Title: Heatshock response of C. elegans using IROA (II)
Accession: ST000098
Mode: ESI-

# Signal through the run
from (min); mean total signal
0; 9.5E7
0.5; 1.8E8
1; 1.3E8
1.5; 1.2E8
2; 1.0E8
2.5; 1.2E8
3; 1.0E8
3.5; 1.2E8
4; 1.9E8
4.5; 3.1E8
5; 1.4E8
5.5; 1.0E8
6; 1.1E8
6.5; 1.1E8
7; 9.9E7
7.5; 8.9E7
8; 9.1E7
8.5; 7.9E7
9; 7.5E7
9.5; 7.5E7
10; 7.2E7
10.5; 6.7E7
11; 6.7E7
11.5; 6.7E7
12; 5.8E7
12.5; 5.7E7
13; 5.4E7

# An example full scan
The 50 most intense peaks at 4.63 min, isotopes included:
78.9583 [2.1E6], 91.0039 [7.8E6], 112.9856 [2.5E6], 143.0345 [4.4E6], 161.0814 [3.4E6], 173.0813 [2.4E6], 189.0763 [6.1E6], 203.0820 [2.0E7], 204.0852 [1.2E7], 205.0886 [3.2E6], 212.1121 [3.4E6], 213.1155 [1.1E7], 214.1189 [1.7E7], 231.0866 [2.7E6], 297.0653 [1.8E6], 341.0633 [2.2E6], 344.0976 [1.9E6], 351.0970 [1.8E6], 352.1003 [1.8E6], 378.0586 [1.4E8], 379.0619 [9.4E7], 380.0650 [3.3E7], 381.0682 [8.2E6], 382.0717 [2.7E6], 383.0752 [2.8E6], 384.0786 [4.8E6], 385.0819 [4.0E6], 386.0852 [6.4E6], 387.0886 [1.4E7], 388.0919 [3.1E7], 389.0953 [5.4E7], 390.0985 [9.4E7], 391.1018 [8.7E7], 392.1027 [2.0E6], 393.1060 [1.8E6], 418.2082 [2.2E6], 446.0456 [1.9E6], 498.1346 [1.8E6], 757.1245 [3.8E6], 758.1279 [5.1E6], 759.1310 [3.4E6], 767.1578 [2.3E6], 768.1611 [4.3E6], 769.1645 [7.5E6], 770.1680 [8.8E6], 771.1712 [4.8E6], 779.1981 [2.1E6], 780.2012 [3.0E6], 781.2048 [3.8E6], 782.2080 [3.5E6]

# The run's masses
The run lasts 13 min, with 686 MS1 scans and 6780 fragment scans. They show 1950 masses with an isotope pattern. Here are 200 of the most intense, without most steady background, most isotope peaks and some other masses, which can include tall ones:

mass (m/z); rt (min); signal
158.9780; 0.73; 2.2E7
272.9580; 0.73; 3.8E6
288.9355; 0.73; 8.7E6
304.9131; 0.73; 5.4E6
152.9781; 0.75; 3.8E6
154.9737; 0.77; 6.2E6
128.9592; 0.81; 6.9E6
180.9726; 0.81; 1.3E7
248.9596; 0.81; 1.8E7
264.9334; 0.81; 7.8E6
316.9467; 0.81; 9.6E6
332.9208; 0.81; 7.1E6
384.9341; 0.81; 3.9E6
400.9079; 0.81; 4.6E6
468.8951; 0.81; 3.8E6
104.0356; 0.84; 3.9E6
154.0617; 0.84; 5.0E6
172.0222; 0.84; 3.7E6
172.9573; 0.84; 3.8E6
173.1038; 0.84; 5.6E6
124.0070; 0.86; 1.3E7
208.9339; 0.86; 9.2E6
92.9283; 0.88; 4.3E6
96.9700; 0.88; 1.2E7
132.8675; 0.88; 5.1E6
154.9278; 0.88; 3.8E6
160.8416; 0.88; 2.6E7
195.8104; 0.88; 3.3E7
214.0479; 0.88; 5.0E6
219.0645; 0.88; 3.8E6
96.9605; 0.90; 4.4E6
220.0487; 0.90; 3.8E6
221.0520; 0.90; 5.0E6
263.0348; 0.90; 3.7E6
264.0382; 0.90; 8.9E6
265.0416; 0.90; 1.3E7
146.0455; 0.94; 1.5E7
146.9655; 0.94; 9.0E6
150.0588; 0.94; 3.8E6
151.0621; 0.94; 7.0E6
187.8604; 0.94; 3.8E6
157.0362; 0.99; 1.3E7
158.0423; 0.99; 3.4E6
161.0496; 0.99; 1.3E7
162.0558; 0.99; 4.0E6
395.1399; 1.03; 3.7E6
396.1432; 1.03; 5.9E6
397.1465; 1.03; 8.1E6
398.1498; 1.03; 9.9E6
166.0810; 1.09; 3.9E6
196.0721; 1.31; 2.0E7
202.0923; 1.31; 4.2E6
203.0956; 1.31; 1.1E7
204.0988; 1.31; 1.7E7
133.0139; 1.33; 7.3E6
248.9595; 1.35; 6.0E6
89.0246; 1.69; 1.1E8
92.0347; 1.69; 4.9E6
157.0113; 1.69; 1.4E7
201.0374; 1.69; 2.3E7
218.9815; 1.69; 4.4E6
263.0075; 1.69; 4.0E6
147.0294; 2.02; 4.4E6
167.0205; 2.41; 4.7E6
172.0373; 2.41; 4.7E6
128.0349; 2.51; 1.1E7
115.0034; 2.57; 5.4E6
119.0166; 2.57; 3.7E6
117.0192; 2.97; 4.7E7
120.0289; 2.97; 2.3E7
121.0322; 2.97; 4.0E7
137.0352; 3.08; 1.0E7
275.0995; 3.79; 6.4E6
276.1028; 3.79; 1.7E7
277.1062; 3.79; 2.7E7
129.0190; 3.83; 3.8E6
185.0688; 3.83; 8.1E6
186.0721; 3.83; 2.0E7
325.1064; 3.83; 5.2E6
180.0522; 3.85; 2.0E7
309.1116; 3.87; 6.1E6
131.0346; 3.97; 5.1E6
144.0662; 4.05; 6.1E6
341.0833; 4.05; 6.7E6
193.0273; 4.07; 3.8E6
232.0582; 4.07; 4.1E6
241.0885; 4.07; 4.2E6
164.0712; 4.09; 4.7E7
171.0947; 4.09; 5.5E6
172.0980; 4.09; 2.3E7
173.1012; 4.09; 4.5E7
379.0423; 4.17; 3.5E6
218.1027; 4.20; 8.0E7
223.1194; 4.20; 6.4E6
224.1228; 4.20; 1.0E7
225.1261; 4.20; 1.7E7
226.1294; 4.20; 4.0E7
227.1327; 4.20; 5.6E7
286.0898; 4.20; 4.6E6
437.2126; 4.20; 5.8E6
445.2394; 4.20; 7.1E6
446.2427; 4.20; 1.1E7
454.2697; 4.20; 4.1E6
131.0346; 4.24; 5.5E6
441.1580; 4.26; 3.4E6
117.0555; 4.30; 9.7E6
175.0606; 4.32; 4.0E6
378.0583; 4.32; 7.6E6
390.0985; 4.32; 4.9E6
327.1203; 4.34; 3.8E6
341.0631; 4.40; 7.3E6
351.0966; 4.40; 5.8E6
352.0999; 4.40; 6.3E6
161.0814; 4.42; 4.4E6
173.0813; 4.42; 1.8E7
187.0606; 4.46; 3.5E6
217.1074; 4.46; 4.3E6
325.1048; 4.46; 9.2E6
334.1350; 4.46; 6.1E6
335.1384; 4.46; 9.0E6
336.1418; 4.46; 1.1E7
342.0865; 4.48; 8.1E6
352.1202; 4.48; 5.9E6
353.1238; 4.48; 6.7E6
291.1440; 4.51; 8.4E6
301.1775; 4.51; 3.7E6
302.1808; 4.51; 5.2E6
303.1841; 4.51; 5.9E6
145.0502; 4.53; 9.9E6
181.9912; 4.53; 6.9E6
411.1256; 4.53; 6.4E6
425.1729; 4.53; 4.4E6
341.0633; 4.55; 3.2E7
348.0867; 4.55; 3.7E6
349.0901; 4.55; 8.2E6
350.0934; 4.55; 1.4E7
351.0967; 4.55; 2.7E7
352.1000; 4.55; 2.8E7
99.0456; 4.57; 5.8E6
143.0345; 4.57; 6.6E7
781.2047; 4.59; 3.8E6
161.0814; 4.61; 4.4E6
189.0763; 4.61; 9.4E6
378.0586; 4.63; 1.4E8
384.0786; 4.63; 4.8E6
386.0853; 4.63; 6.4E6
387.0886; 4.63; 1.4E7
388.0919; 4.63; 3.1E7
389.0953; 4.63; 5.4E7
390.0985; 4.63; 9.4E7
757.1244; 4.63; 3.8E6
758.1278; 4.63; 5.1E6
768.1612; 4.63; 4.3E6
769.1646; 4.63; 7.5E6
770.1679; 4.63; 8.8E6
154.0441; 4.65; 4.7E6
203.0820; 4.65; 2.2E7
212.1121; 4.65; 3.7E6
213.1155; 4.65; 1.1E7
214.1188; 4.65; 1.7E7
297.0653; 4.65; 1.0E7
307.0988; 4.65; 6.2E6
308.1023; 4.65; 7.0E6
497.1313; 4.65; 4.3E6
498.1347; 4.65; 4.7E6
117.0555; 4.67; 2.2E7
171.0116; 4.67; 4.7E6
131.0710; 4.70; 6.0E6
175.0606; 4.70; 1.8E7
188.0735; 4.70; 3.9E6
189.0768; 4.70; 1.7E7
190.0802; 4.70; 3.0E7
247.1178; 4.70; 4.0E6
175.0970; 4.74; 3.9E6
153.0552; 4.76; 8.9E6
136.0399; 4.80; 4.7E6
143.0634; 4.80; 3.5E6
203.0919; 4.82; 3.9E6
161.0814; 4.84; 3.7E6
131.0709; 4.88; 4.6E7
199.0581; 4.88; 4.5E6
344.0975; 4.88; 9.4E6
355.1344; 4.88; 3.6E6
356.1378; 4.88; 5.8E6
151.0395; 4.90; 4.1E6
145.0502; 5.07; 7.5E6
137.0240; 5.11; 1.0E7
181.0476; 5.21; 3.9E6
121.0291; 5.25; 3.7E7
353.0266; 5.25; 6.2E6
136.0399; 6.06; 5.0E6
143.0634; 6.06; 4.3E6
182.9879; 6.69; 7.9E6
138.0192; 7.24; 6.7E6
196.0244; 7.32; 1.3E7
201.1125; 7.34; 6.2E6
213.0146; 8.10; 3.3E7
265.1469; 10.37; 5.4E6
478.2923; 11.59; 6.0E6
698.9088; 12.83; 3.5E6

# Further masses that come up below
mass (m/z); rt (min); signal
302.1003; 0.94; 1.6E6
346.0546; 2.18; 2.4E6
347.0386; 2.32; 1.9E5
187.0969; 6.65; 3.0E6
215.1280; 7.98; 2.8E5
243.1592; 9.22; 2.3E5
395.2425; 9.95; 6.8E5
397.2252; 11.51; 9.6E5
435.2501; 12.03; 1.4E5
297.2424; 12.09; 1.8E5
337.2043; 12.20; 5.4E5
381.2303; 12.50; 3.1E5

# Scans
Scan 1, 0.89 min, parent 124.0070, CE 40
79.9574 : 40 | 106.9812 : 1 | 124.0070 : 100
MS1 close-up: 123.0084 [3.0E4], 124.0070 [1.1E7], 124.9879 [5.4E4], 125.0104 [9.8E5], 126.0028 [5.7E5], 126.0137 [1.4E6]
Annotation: [M-H]- of C2H7NO3S: Taurine, NCCS(=O)(=O)O. Class: Organic sulfonic acids and derivatives.
Chance of each structure for C2H7NO3S [M-H]-: Taurine, NCCS(=O)(=O)O, p=97% | something else, p=3%

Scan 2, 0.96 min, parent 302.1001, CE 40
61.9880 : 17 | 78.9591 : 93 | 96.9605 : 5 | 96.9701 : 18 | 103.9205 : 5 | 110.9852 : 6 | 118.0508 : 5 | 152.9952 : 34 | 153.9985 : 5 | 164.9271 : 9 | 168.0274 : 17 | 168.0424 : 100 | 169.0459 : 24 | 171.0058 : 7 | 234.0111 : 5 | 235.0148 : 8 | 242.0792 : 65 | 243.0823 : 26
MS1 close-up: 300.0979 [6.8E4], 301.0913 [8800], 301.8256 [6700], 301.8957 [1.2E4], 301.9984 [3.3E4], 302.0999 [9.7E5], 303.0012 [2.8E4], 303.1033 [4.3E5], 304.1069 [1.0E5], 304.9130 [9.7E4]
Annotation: C8H20NO6P, [M+HCOO]-: Glycero-3-phosphocholine or an isomer (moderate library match). P(=O)([O-])(OCC[N+](C)(C)C)OCC(O)CO. Compound class: Lipids and lipid-like molecules > Glycerophospholipids.
Assigned peaks: 242.0792 C7H17NO6P- (loss of C2H4O2) | 171.0058 C3H8O6P- (loss of C6H13NO2) | 168.0424 C4H11NO4P- (loss of C5H10O4) | 152.9952 C3H6O5P- (loss of C6H15NO3) | 96.9701 H2O4P- | 78.9591 O3P-

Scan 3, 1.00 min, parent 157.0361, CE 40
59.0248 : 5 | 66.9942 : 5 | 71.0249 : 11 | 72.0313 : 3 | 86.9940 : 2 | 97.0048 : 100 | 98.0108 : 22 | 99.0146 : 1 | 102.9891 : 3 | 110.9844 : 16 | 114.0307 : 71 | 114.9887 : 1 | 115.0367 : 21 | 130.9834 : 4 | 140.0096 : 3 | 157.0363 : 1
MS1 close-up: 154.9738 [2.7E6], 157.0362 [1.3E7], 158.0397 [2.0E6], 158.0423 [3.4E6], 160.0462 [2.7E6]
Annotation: C4H6N4O3, seen as [M-H]-. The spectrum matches Allantoin, N=C(O)NC1N=C(O)N=C1O (MSI level 2). Could also be allantonin (NC(=O)Nc1[nH]c(=O)[nH]c1O). (Organoheterocyclic compounds / Azoles).
Assigned peaks: 157.0363 precursor | 140.0096 C4H2N3O3- (loss of NH3) | 114.0307 C3H4N3O2- (loss of HNCO) | 97.0048 C3HN2O2- (loss of CH4N2O) | 71.0249 C2H3N2O- (loss of C2H2N2O2)

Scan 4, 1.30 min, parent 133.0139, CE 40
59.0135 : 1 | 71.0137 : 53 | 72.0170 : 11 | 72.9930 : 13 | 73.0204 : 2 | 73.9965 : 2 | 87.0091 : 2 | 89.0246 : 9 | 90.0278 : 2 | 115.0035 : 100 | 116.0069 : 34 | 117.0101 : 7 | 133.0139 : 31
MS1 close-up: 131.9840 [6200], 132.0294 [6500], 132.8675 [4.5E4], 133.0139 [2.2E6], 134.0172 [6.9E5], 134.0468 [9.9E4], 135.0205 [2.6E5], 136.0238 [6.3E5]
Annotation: C4H6O5, seen as [M-H]-. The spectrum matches Malic acid, O=C(O)CC(O)C(=O)O (MSI level 2). Compound class: Organic acids and derivatives / Hydroxy acids and derivatives.
Assigned peaks: 133.0139 precursor | 115.0035 C4H3O4- (loss of H2O) | 89.0246 C3H5O3- (loss of CO2) | 87.0091 C3H3O3- (loss of CH2O2) | 72.9930 C2HO3- (loss of C2H4O2) | 71.0137 C3H3O2- (loss of CH2O3)

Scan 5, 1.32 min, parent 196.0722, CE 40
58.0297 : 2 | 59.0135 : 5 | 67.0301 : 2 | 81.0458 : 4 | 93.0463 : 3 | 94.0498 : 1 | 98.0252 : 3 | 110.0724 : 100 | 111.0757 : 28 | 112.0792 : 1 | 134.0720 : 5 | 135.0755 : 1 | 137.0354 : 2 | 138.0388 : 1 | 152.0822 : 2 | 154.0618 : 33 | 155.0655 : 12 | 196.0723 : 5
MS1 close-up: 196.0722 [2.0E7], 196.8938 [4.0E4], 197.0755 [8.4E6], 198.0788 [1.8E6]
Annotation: N-Acetylhistidine, C8H11N3O3, [M-H]-, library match (level 2). SMILES CC(=O)NC(Cc1cnc[nH]1)C(=O)O No standard was run, so an isomer is possible. Belongs to Carboxylic acids and derivatives.
Assigned peaks: 196.0723 precursor | 154.0618 C6H8N3O2- (loss of C2H2O) | 152.0822 C7H10N3O- (loss of CO2) | 137.0354 C6H5N2O2- from *C(Cc1cnc[nH]1)C(=O)O | 134.0720 C7H8N3- (loss of CH2O3) | 110.0724 C5H8N3- (loss of C3H2O3) | 98.0252 C4H4NO2- (loss of C4H6N2O) | 93.0463 C5H5N2- (loss of C3H5NO3) | 81.0458 C4H5N2- from *Cc1cnc[nH]1 | 67.0301 C3H3N2- (loss of C5H7NO3) | 59.0135 C2H3O2- acetate or sugar cross-ring ion | 58.0297 C2H4NO- (loss of C6H6N2O2)

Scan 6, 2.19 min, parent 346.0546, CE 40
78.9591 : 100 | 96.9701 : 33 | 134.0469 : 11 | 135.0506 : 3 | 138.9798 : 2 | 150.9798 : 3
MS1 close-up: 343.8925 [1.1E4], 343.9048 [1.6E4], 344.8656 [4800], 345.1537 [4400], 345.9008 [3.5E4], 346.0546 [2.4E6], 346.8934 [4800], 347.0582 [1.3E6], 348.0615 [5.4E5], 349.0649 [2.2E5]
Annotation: Level 2: adenosine 5'-monophosphate | C10H14N5O7P | [M-H]- | Nc1ncnc2c1ncn2C1OC(COP(=O)(O)O)C(O)C1O Could also be 2'-Deoxyguanosine 5'-monophosphate (Nc1nc(=O)c2ncn(C3CC(O)C(COP(=O)(O)O)O3)c2[nH]1). (Nucleosides, nucleotides, and analogues / Purine nucleotides).
Assigned peaks: 150.9798 C3H4O5P- (loss of C7H9N5O2) | 138.9798 C2H4O5P- | 134.0469 C5H4N5- | 96.9701 H2O4P- | 78.9591 O3P-

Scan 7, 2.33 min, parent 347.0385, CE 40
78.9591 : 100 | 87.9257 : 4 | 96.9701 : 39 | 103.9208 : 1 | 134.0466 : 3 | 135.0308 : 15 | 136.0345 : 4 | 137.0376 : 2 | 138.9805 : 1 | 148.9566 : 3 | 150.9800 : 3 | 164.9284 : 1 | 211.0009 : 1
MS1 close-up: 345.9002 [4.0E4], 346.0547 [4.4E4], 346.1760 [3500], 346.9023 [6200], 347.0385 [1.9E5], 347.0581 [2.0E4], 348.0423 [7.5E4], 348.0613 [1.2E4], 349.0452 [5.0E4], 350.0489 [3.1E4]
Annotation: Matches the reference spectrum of Inosine-5'-monophosphate. Formula C10H13N4O8P, ion [M-H]-, structure C(OP(=O)(O)O)C1OC(n2cnc3c(=O)[nH]cnc32)C(O)C1O. Regioisomers cannot be ruled out by MS2. Belongs to Purine nucleotides.
Assigned peaks: 211.0009 C5H8O7P- from *C1OC(COP(=O)(O)O)C(O)C1O | 150.9800 C3H4O5P- (loss of C7H8N4O3) | 135.0308 C5H3N4O- from *n1cnc2c(=O)[nH]cnc21 | 96.9701 H2O4P- dihydrogen phosphate | 78.9591 O3P- metaphosphate

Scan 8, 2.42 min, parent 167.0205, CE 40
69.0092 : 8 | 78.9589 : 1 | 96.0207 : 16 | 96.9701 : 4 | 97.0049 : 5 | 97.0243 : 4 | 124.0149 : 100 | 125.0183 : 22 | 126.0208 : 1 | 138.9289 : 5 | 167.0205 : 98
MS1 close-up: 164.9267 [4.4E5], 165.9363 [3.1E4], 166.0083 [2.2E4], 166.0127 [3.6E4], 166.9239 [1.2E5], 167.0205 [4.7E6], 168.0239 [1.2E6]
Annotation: C5H4N4O3, seen as [M-H]-. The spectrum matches Uric acid, O=c1[nH]c(=O)c2[nH]c(=O)[nH]c2[nH]1 (MSI level 2). Class: Imidazopyrimidines.
Assigned peaks: 167.0205 precursor | 124.0149 C4H2N3O2- (loss of HNCO) | 97.0049 C3HN2O2- (loss of C2H2N2O) | 96.0207 C3H2N3O- (loss of C2HNO2) | 69.0092 C2HN2O- (loss of C3H2N2O2)

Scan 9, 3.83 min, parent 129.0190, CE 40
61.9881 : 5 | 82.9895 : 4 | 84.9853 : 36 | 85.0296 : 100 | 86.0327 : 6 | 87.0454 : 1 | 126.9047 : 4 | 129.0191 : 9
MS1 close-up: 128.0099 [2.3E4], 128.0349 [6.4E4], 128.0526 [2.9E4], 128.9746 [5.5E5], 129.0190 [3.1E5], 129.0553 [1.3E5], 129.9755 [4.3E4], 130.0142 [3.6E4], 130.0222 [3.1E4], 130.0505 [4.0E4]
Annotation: Tentatively Itaconic acid, C=C(CC(=O)O)C(=O)O (C5H6O4, [M-H]-). The spectrum may be mixed.
Assigned peaks: 129.0191 precursor | 85.0296 C4H5O2- (loss of CO2)
Chance of each structure for C5H6O4 [M-H]-: Itaconic acid, C=C(CC(=O)O)C(=O)O, p=54% | 2-oxo-2-prop-1-enoxyacetic acid, CC=COC(=O)C(=O)O, p=11% | something else, p=35%

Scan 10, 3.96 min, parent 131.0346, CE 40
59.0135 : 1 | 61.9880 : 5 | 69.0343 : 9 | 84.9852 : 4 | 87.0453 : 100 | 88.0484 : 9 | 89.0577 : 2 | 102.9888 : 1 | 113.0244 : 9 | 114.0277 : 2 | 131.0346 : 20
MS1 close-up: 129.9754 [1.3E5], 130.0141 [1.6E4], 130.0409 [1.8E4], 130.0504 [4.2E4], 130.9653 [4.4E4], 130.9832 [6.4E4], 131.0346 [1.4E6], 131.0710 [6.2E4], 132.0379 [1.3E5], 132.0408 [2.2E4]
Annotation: Tentatively Glutaric acid, O=C(O)CCCC(=O)O (C5H8O4, [M-H]-).
Assigned peaks: 131.0346 precursor | 113.0244 C5H5O3- (loss of H2O) | 87.0453 C4H7O2- (loss of CO2) | 69.0343 C4H5O- (loss of CH2O3)
Chance of each structure for C5H8O4 [M-H]-: Glutaric acid, O=C(O)CCCC(=O)O, p=64% | Methylsuccinic acid, CC(CC(=O)O)C(=O)O, p=4% | 2-hydroxy-2-methyl-3-oxobutanoic acid, CC(=O)C(C)(O)C(=O)O, p=3% | something else, p=29%

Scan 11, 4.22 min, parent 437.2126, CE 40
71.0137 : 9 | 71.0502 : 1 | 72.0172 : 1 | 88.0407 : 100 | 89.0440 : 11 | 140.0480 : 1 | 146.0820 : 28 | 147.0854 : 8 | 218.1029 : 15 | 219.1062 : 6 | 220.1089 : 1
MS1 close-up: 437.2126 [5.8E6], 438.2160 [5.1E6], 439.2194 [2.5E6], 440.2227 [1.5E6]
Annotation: C9H17NO5, [2M-H]-: pantothenic acid or an isomer (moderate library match). C(CC(=O)O)NC(=O)C(O)C(C)(C)CO. (Organic oxygen compounds / Organooxygen compounds).
Assigned peaks: 218.1029 C9H16NO5- | 146.0820 C6H12NO3- | 88.0407 C3H6NO2- | 71.0502 C4H7O- | 71.0137 C3H3O2-

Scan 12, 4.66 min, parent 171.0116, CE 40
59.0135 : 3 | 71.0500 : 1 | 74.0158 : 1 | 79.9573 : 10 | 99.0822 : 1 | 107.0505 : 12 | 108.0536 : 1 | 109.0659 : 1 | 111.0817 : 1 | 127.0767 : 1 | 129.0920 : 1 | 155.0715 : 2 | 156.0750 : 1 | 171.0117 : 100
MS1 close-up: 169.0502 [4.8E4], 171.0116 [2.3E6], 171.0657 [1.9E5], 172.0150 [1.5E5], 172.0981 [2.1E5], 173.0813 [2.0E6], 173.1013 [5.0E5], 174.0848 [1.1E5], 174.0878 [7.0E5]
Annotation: [M-H]- of C7H8O3S, probably p-Toluenesulfonic acid, Cc1ccc(S(=O)(=O)O)cc1. Class: Benzene and substituted derivatives.
Assigned peaks: 171.0117 precursor | 107.0505 C7H7O- (loss of O2S) | 71.0500 C4H7O- (loss of C3O2S) | 59.0135 C2H3O2- (loss of C5H4OS)
Chance of each structure for C7H8O3S [M-H]-: p-Toluenesulfonic acid, Cc1ccc(S(=O)(=O)O)cc1, p=83% | 2-Methylbenzenesulfonic acid, Cc1ccccc1S(=O)(=O)O, p=5% | something else, p=12%

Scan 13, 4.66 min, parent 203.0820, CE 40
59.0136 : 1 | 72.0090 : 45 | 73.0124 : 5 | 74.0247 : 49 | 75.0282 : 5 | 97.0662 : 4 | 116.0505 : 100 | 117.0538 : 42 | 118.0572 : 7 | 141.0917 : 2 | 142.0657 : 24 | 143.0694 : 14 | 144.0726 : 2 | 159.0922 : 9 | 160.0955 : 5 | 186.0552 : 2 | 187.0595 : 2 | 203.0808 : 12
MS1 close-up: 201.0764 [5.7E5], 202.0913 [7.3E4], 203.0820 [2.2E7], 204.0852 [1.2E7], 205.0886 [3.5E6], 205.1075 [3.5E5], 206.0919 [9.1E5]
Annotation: Formula C11H12N2O2, ion [M-H]-. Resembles Tryptophan (NC(Cc1c[nH]c2ccccc12)C(=O)O) but not peak for peak; possibly an isomer. Compound class: Organoheterocyclic compounds > Indoles and derivatives.
Assigned peaks: 203.0808 precursor | 186.0552 C11H8NO2- (loss of NH3) | 159.0922 C10H11N2- (loss of CO2) | 142.0657 C10H8N- (loss of CH3NO2) | 116.0505 C8H6N- (loss of C3H5NO2) | 74.0247 C2H4NO2- (loss of C9H7N) | 72.0090 C2H2NO2- (loss of C9H9N)

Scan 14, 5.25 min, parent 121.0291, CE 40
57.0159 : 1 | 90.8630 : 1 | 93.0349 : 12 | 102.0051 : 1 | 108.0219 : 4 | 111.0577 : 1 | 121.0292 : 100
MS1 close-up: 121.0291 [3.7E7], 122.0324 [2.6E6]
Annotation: Tentatively 2-Hydroxybenzaldehyde, O=Cc1ccccc1O (C7H6O2, [M-H]-).
Assigned peaks: 121.0292 precursor | 108.0219 C6H4O2-• | 93.0349 C6H5O- (loss of CO)
Chance of each structure for C7H6O2 [M-H]-: 2-Hydroxybenzaldehyde, O=Cc1ccccc1O, p=53% | 3-Hydroxybenzaldehyde, O=Cc1cccc(O)c1, p=9% | something else, p=38%

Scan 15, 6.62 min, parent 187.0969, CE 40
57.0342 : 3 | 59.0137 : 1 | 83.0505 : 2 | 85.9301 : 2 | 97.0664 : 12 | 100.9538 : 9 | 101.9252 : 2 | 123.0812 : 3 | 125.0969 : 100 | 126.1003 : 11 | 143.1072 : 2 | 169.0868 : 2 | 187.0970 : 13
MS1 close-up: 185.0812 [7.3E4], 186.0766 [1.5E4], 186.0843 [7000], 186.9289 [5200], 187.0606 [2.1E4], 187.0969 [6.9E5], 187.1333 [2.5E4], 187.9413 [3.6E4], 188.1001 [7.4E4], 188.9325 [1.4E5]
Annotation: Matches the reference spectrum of Azelaic acid. Formula C9H16O4, ion [M-H]-, structure O=C(O)CCCCCCCC(=O)O. Lipid shorthand: FA 9:1;O2. Compound class: Fatty Acyls.
Assigned peaks: 187.0970 precursor | 169.0868 C9H13O3- (loss of H2O) | 143.1072 C8H15O2- (loss of CO2) | 125.0969 C8H13O- (loss of CH2O3) | 123.0812 C8H11O- (loss of CH2O2 + H2O) | 97.0664 C6H9O- (loss of C3H6O3) | 57.0342 C3H5O- (loss of C6H10O3)

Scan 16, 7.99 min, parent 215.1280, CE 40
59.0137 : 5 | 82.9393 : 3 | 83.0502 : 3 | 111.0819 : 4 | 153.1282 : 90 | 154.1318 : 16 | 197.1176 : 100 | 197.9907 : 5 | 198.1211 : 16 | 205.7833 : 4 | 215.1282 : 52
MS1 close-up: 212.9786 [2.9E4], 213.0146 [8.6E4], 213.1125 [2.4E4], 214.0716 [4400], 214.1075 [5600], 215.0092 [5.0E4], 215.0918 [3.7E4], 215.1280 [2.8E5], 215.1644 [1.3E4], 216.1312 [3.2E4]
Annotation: Tentatively Undecanedioic acid, O=C(O)CCCCCCCCCC(=O)O (C11H20O4, [M-H]-). Class: Fatty Acyls.
Assigned peaks: 215.1282 precursor | 197.1176 C11H17O3- (loss of H2O) | 153.1282 C10H17O- (loss of CH2O3) | 59.0137 C2H3O2- (loss of C9H16O2)
Chance of each structure for C11H20O4 [M-H]-: Undecanedioic acid, O=C(O)CCCCCCCCCC(=O)O, p=59% | something else, p=41%

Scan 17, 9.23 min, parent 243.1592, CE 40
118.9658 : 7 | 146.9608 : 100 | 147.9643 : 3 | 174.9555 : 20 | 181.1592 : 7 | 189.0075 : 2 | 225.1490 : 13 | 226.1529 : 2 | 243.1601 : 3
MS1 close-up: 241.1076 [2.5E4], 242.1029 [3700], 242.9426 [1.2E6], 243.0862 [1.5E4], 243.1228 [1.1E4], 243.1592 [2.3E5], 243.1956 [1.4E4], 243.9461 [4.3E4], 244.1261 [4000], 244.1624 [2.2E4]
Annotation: [M-H]- of C13H24O4; probably Brassylic acid, O=C(O)CCCCCCCCCCCC(=O)O or a near isomer. Much of the strong signal is not assigned to this ion. The spectrum may be mixed.

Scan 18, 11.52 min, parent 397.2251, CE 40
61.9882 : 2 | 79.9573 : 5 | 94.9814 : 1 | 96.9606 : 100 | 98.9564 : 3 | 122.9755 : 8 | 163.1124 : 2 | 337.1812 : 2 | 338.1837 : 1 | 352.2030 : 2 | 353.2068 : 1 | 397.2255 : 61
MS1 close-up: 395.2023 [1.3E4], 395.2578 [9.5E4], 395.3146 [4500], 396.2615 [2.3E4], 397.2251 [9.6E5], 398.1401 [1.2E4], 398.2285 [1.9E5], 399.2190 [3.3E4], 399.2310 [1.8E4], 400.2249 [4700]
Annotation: Tentatively 2-[2-(2-dodecoxyethoxy)ethoxy]ethyl hydrogen sulfate, CCCCCCCCCCCCOCCOCCOCCOS(=O)(=O)O or a related isomer (C18H38O7S, [M-H]-). Class: Organic sulfuric acids and derivatives.
Assigned peaks: 397.2255 precursor | 122.9755 C2H3O4S- | 96.9606 HO4S-

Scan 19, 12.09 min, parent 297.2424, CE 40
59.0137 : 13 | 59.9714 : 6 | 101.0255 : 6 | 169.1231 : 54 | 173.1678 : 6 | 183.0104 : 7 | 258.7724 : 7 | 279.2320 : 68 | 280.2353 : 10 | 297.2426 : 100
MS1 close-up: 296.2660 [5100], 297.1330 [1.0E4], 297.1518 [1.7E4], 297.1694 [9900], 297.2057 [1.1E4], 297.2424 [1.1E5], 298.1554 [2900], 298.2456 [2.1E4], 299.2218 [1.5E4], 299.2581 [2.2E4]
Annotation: Tentatively the lipid FA 18:1;O (C18H34O3, [M-H]-).
Assigned peaks: 297.2426 precursor | 279.2320 C18H31O2- (loss of H2O) | 169.1231 C10H17O2- (loss of C8H16O) | 59.0137 C2H3O2-

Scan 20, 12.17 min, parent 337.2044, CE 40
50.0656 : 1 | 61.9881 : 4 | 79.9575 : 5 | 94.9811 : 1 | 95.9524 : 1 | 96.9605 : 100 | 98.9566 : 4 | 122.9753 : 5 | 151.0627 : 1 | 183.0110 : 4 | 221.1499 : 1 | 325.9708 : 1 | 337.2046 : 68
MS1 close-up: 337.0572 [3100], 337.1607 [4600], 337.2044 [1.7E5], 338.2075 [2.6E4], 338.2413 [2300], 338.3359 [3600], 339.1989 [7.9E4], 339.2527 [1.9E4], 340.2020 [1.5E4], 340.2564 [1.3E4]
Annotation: [M-H]- of C16H34O5S; probably 2-tetradecoxyethyl hydrogen sulfate, CCCCCCCCCCCCCCOCCOS(=O)(=O)O or a near isomer. Class: Organic sulfuric acids and derivatives.
Assigned peaks: 337.2046 precursor | 122.9753 C2H3O4S- | 96.9605 HO4S-

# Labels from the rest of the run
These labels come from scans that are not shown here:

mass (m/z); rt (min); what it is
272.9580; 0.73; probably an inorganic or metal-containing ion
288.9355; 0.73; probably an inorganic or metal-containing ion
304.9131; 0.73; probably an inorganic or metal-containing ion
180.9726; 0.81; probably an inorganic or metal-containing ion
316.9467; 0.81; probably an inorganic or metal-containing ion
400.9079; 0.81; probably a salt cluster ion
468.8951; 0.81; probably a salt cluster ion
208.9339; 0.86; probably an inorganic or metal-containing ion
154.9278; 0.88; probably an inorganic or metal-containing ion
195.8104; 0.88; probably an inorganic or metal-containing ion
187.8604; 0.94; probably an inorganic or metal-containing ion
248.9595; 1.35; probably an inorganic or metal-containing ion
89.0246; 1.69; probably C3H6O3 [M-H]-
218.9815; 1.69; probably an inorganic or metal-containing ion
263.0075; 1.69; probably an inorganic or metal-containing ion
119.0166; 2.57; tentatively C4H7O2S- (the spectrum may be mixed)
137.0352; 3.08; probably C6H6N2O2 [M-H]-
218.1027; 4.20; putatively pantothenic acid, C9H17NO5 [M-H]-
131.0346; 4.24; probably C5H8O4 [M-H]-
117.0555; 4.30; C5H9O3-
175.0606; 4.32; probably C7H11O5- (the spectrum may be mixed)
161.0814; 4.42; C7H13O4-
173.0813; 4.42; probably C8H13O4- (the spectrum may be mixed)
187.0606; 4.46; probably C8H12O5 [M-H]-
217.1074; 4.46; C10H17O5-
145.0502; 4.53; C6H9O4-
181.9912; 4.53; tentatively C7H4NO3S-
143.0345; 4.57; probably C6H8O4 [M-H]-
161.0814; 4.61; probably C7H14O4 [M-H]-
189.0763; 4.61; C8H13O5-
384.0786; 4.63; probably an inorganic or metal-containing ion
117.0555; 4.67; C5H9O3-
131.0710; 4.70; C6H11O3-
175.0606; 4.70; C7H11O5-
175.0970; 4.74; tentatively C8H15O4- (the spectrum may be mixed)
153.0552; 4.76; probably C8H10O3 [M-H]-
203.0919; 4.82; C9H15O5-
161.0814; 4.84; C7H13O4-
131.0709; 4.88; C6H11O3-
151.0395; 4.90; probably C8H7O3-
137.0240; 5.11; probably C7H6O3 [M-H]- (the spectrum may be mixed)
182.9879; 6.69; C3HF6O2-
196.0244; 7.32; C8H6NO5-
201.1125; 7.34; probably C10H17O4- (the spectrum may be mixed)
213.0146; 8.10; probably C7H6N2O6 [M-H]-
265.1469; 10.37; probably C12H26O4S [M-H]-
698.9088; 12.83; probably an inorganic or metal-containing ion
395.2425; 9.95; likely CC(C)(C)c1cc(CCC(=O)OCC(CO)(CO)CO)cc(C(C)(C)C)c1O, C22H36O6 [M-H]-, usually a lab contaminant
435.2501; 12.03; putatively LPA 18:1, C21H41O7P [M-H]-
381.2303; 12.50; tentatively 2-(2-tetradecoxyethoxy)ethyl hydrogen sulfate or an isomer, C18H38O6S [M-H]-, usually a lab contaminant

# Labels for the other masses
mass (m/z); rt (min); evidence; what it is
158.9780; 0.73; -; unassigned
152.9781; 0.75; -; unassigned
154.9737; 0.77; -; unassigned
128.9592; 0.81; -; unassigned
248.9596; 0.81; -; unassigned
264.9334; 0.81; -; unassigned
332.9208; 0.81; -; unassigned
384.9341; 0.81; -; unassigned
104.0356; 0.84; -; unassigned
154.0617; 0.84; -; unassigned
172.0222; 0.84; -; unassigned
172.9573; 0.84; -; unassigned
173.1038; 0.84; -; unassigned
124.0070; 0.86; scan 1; Taurine, C2H7NO3S [M-H]-
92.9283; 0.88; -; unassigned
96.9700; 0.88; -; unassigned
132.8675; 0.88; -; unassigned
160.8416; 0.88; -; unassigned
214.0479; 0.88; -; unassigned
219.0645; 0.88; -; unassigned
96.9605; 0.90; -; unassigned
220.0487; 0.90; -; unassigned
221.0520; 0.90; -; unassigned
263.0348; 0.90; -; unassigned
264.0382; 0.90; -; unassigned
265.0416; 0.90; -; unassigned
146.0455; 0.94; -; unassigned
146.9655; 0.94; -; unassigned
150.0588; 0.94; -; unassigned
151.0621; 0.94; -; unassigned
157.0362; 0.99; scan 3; putatively Allantoin or an isomer, C4H6N4O3 [M-H]-
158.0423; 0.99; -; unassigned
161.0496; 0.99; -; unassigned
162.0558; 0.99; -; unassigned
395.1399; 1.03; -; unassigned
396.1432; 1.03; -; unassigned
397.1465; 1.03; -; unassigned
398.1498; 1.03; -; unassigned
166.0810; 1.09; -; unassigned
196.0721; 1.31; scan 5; putatively N-Acetylhistidine, C8H11N3O3 [M-H]-
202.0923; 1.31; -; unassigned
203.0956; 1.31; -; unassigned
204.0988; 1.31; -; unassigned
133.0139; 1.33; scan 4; putatively Malic acid, C4H6O5 [M-H]-
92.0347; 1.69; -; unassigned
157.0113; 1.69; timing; probably [M-H+HCOONa]- of the molecule that gives 89.0246 (C3H6O3)
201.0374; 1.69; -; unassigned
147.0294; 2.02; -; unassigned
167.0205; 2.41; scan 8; putatively Uric acid, C5H4N4O3 [M-H]-
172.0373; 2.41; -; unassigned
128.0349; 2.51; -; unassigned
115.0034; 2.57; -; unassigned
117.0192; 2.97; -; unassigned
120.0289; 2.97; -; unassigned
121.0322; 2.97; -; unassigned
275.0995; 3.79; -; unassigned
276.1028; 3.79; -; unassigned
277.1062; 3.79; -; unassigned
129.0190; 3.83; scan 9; tentatively Itaconic acid, C5H6O4 [M-H]- (the spectrum may be mixed)
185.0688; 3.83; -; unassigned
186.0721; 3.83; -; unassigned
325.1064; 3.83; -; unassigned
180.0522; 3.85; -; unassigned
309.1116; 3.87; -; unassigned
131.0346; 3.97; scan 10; tentatively Glutaric acid, C5H8O4 [M-H]-
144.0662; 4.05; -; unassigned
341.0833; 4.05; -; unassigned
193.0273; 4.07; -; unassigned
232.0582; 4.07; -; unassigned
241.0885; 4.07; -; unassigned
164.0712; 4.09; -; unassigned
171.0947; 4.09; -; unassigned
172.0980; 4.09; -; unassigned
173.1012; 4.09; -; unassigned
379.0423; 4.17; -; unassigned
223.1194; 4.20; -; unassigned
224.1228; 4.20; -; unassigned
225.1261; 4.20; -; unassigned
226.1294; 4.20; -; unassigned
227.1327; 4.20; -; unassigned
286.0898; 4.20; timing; probably [M-H+HCOONa]- of the molecule that gives 218.1027 (putatively pantothenic acid)
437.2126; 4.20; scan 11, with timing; probably [2M-H]- of the molecule that gives 218.1027 (putatively pantothenic acid)
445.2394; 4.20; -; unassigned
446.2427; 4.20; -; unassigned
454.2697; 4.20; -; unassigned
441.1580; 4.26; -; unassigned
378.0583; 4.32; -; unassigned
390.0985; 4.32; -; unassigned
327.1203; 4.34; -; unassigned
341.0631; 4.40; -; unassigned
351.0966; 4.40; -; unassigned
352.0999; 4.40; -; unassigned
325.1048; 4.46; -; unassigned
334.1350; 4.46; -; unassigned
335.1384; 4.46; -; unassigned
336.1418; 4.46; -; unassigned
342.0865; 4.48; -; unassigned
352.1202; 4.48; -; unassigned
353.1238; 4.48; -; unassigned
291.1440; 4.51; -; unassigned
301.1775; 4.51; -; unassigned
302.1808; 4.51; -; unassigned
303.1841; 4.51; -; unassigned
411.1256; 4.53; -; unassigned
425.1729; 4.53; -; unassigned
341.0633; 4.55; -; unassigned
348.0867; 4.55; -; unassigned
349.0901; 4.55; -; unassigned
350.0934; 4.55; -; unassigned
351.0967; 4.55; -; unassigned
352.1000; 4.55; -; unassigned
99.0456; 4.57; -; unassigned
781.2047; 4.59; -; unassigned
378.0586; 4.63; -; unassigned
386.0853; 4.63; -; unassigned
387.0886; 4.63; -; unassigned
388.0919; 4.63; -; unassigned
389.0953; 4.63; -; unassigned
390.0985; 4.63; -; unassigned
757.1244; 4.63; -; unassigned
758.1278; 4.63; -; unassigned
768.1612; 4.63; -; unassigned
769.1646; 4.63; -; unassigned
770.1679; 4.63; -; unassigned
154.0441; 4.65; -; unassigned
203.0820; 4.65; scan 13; tentatively Tryptophan or an isomer, C11H12N2O2 [M-H]-
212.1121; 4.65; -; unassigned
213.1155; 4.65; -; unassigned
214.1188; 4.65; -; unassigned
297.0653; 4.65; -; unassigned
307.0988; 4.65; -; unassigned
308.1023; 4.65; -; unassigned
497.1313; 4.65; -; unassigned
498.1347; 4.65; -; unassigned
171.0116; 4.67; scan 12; likely p-Toluenesulfonic acid, C7H8O3S [M-H]-, usually a lab contaminant
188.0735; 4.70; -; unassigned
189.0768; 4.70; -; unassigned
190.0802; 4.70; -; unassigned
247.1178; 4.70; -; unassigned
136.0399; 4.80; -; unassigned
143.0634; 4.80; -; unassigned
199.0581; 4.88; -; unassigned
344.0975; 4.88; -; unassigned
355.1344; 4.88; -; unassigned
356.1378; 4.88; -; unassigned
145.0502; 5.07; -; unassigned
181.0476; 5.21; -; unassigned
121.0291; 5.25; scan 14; tentatively 2-Hydroxybenzaldehyde, C7H6O2 [M-H]-
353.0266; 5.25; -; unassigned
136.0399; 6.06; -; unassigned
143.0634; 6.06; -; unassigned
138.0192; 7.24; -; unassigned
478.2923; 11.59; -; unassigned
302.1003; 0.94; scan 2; tentatively Glycero-3-phosphocholine or an isomer, C8H20NO6P [M+HCOO]-
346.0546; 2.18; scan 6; putatively adenosine 5'-monophosphate or an isomer, C10H14N5O7P [M-H]-
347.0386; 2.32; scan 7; putatively Inosine-5'-monophosphate, C10H13N4O8P [M-H]-
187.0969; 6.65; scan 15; putatively Azelaic acid, C9H16O4 [M-H]-
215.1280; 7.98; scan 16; tentatively Undecanedioic acid, C11H20O4 [M-H]-
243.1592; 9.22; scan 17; likely Brassylic acid or an isomer, C13H24O4 [M-H]- (the spectrum may be mixed), usually a lab contaminant
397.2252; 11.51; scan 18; tentatively 2-[2-(2-dodecoxyethoxy)ethoxy]ethyl hydrogen sulfate or an isomer, C18H38O7S [M-H]-, usually a lab contaminant
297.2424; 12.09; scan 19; tentatively FA 18:1;O, C18H34O3 [M-H]-
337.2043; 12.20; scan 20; likely 2-tetradecoxyethyl hydrogen sulfate or an isomer, C16H34O5S [M-H]-, usually a lab contaminant

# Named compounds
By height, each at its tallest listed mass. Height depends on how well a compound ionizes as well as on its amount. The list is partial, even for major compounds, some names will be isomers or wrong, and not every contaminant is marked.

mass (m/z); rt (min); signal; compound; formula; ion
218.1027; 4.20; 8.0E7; putatively pantothenic acid; C9H17NO5; [M-H]-
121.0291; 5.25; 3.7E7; tentatively 2-Hydroxybenzaldehyde; C7H6O2; [M-H]-
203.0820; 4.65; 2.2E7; tentatively Tryptophan or an isomer; C11H12N2O2; [M-H]-
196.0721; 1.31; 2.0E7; putatively N-Acetylhistidine; C8H11N3O3; [M-H]-
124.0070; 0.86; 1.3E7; Taurine; C2H7NO3S; [M-H]-
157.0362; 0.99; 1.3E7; putatively Allantoin or an isomer; C4H6N4O3; [M-H]-
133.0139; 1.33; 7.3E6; putatively Malic acid; C4H6O5; [M-H]-
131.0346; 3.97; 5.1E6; tentatively Glutaric acid; C5H8O4; [M-H]-
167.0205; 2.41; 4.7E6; putatively Uric acid; C5H4N4O3; [M-H]-
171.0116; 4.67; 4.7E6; likely p-Toluenesulfonic acid, usually a lab contaminant; C7H8O3S; [M-H]-
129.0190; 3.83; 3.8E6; tentatively Itaconic acid (the spectrum may be mixed); C5H6O4; [M-H]-
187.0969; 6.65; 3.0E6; putatively Azelaic acid; C9H16O4; [M-H]-
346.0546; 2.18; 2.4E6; putatively adenosine 5'-monophosphate or an isomer; C10H14N5O7P; [M-H]-
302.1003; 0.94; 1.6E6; tentatively Glycero-3-phosphocholine or an isomer; C8H20NO6P; [M+HCOO]-
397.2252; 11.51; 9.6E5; tentatively 2-[2-(2-dodecoxyethoxy)ethoxy]ethyl hydrogen sulfate or an isomer, usually a lab contaminant; C18H38O7S; [M-H]-
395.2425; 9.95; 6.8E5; likely CC(C)(C)c1cc(CCC(=O)OCC(CO)(CO)CO)cc(C(C)(C)C)c1O, usually a lab contaminant; C22H36O6; [M-H]-
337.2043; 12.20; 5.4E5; likely 2-tetradecoxyethyl hydrogen sulfate or an isomer, usually a lab contaminant; C16H34O5S; [M-H]-
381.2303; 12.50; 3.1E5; tentatively 2-(2-tetradecoxyethoxy)ethyl hydrogen sulfate or an isomer, usually a lab contaminant; C18H38O6S; [M-H]-
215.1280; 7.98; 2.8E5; tentatively Undecanedioic acid; C11H20O4; [M-H]-
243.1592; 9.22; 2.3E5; likely Brassylic acid or an isomer (the spectrum may be mixed), usually a lab contaminant; C13H24O4; [M-H]-
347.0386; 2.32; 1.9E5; putatively Inosine-5'-monophosphate; C10H13N4O8P; [M-H]-
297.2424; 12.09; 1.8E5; tentatively FA 18:1;O; C18H34O3; [M-H]-
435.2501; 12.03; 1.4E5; putatively LPA 18:1; C21H41O7P; [M-H]-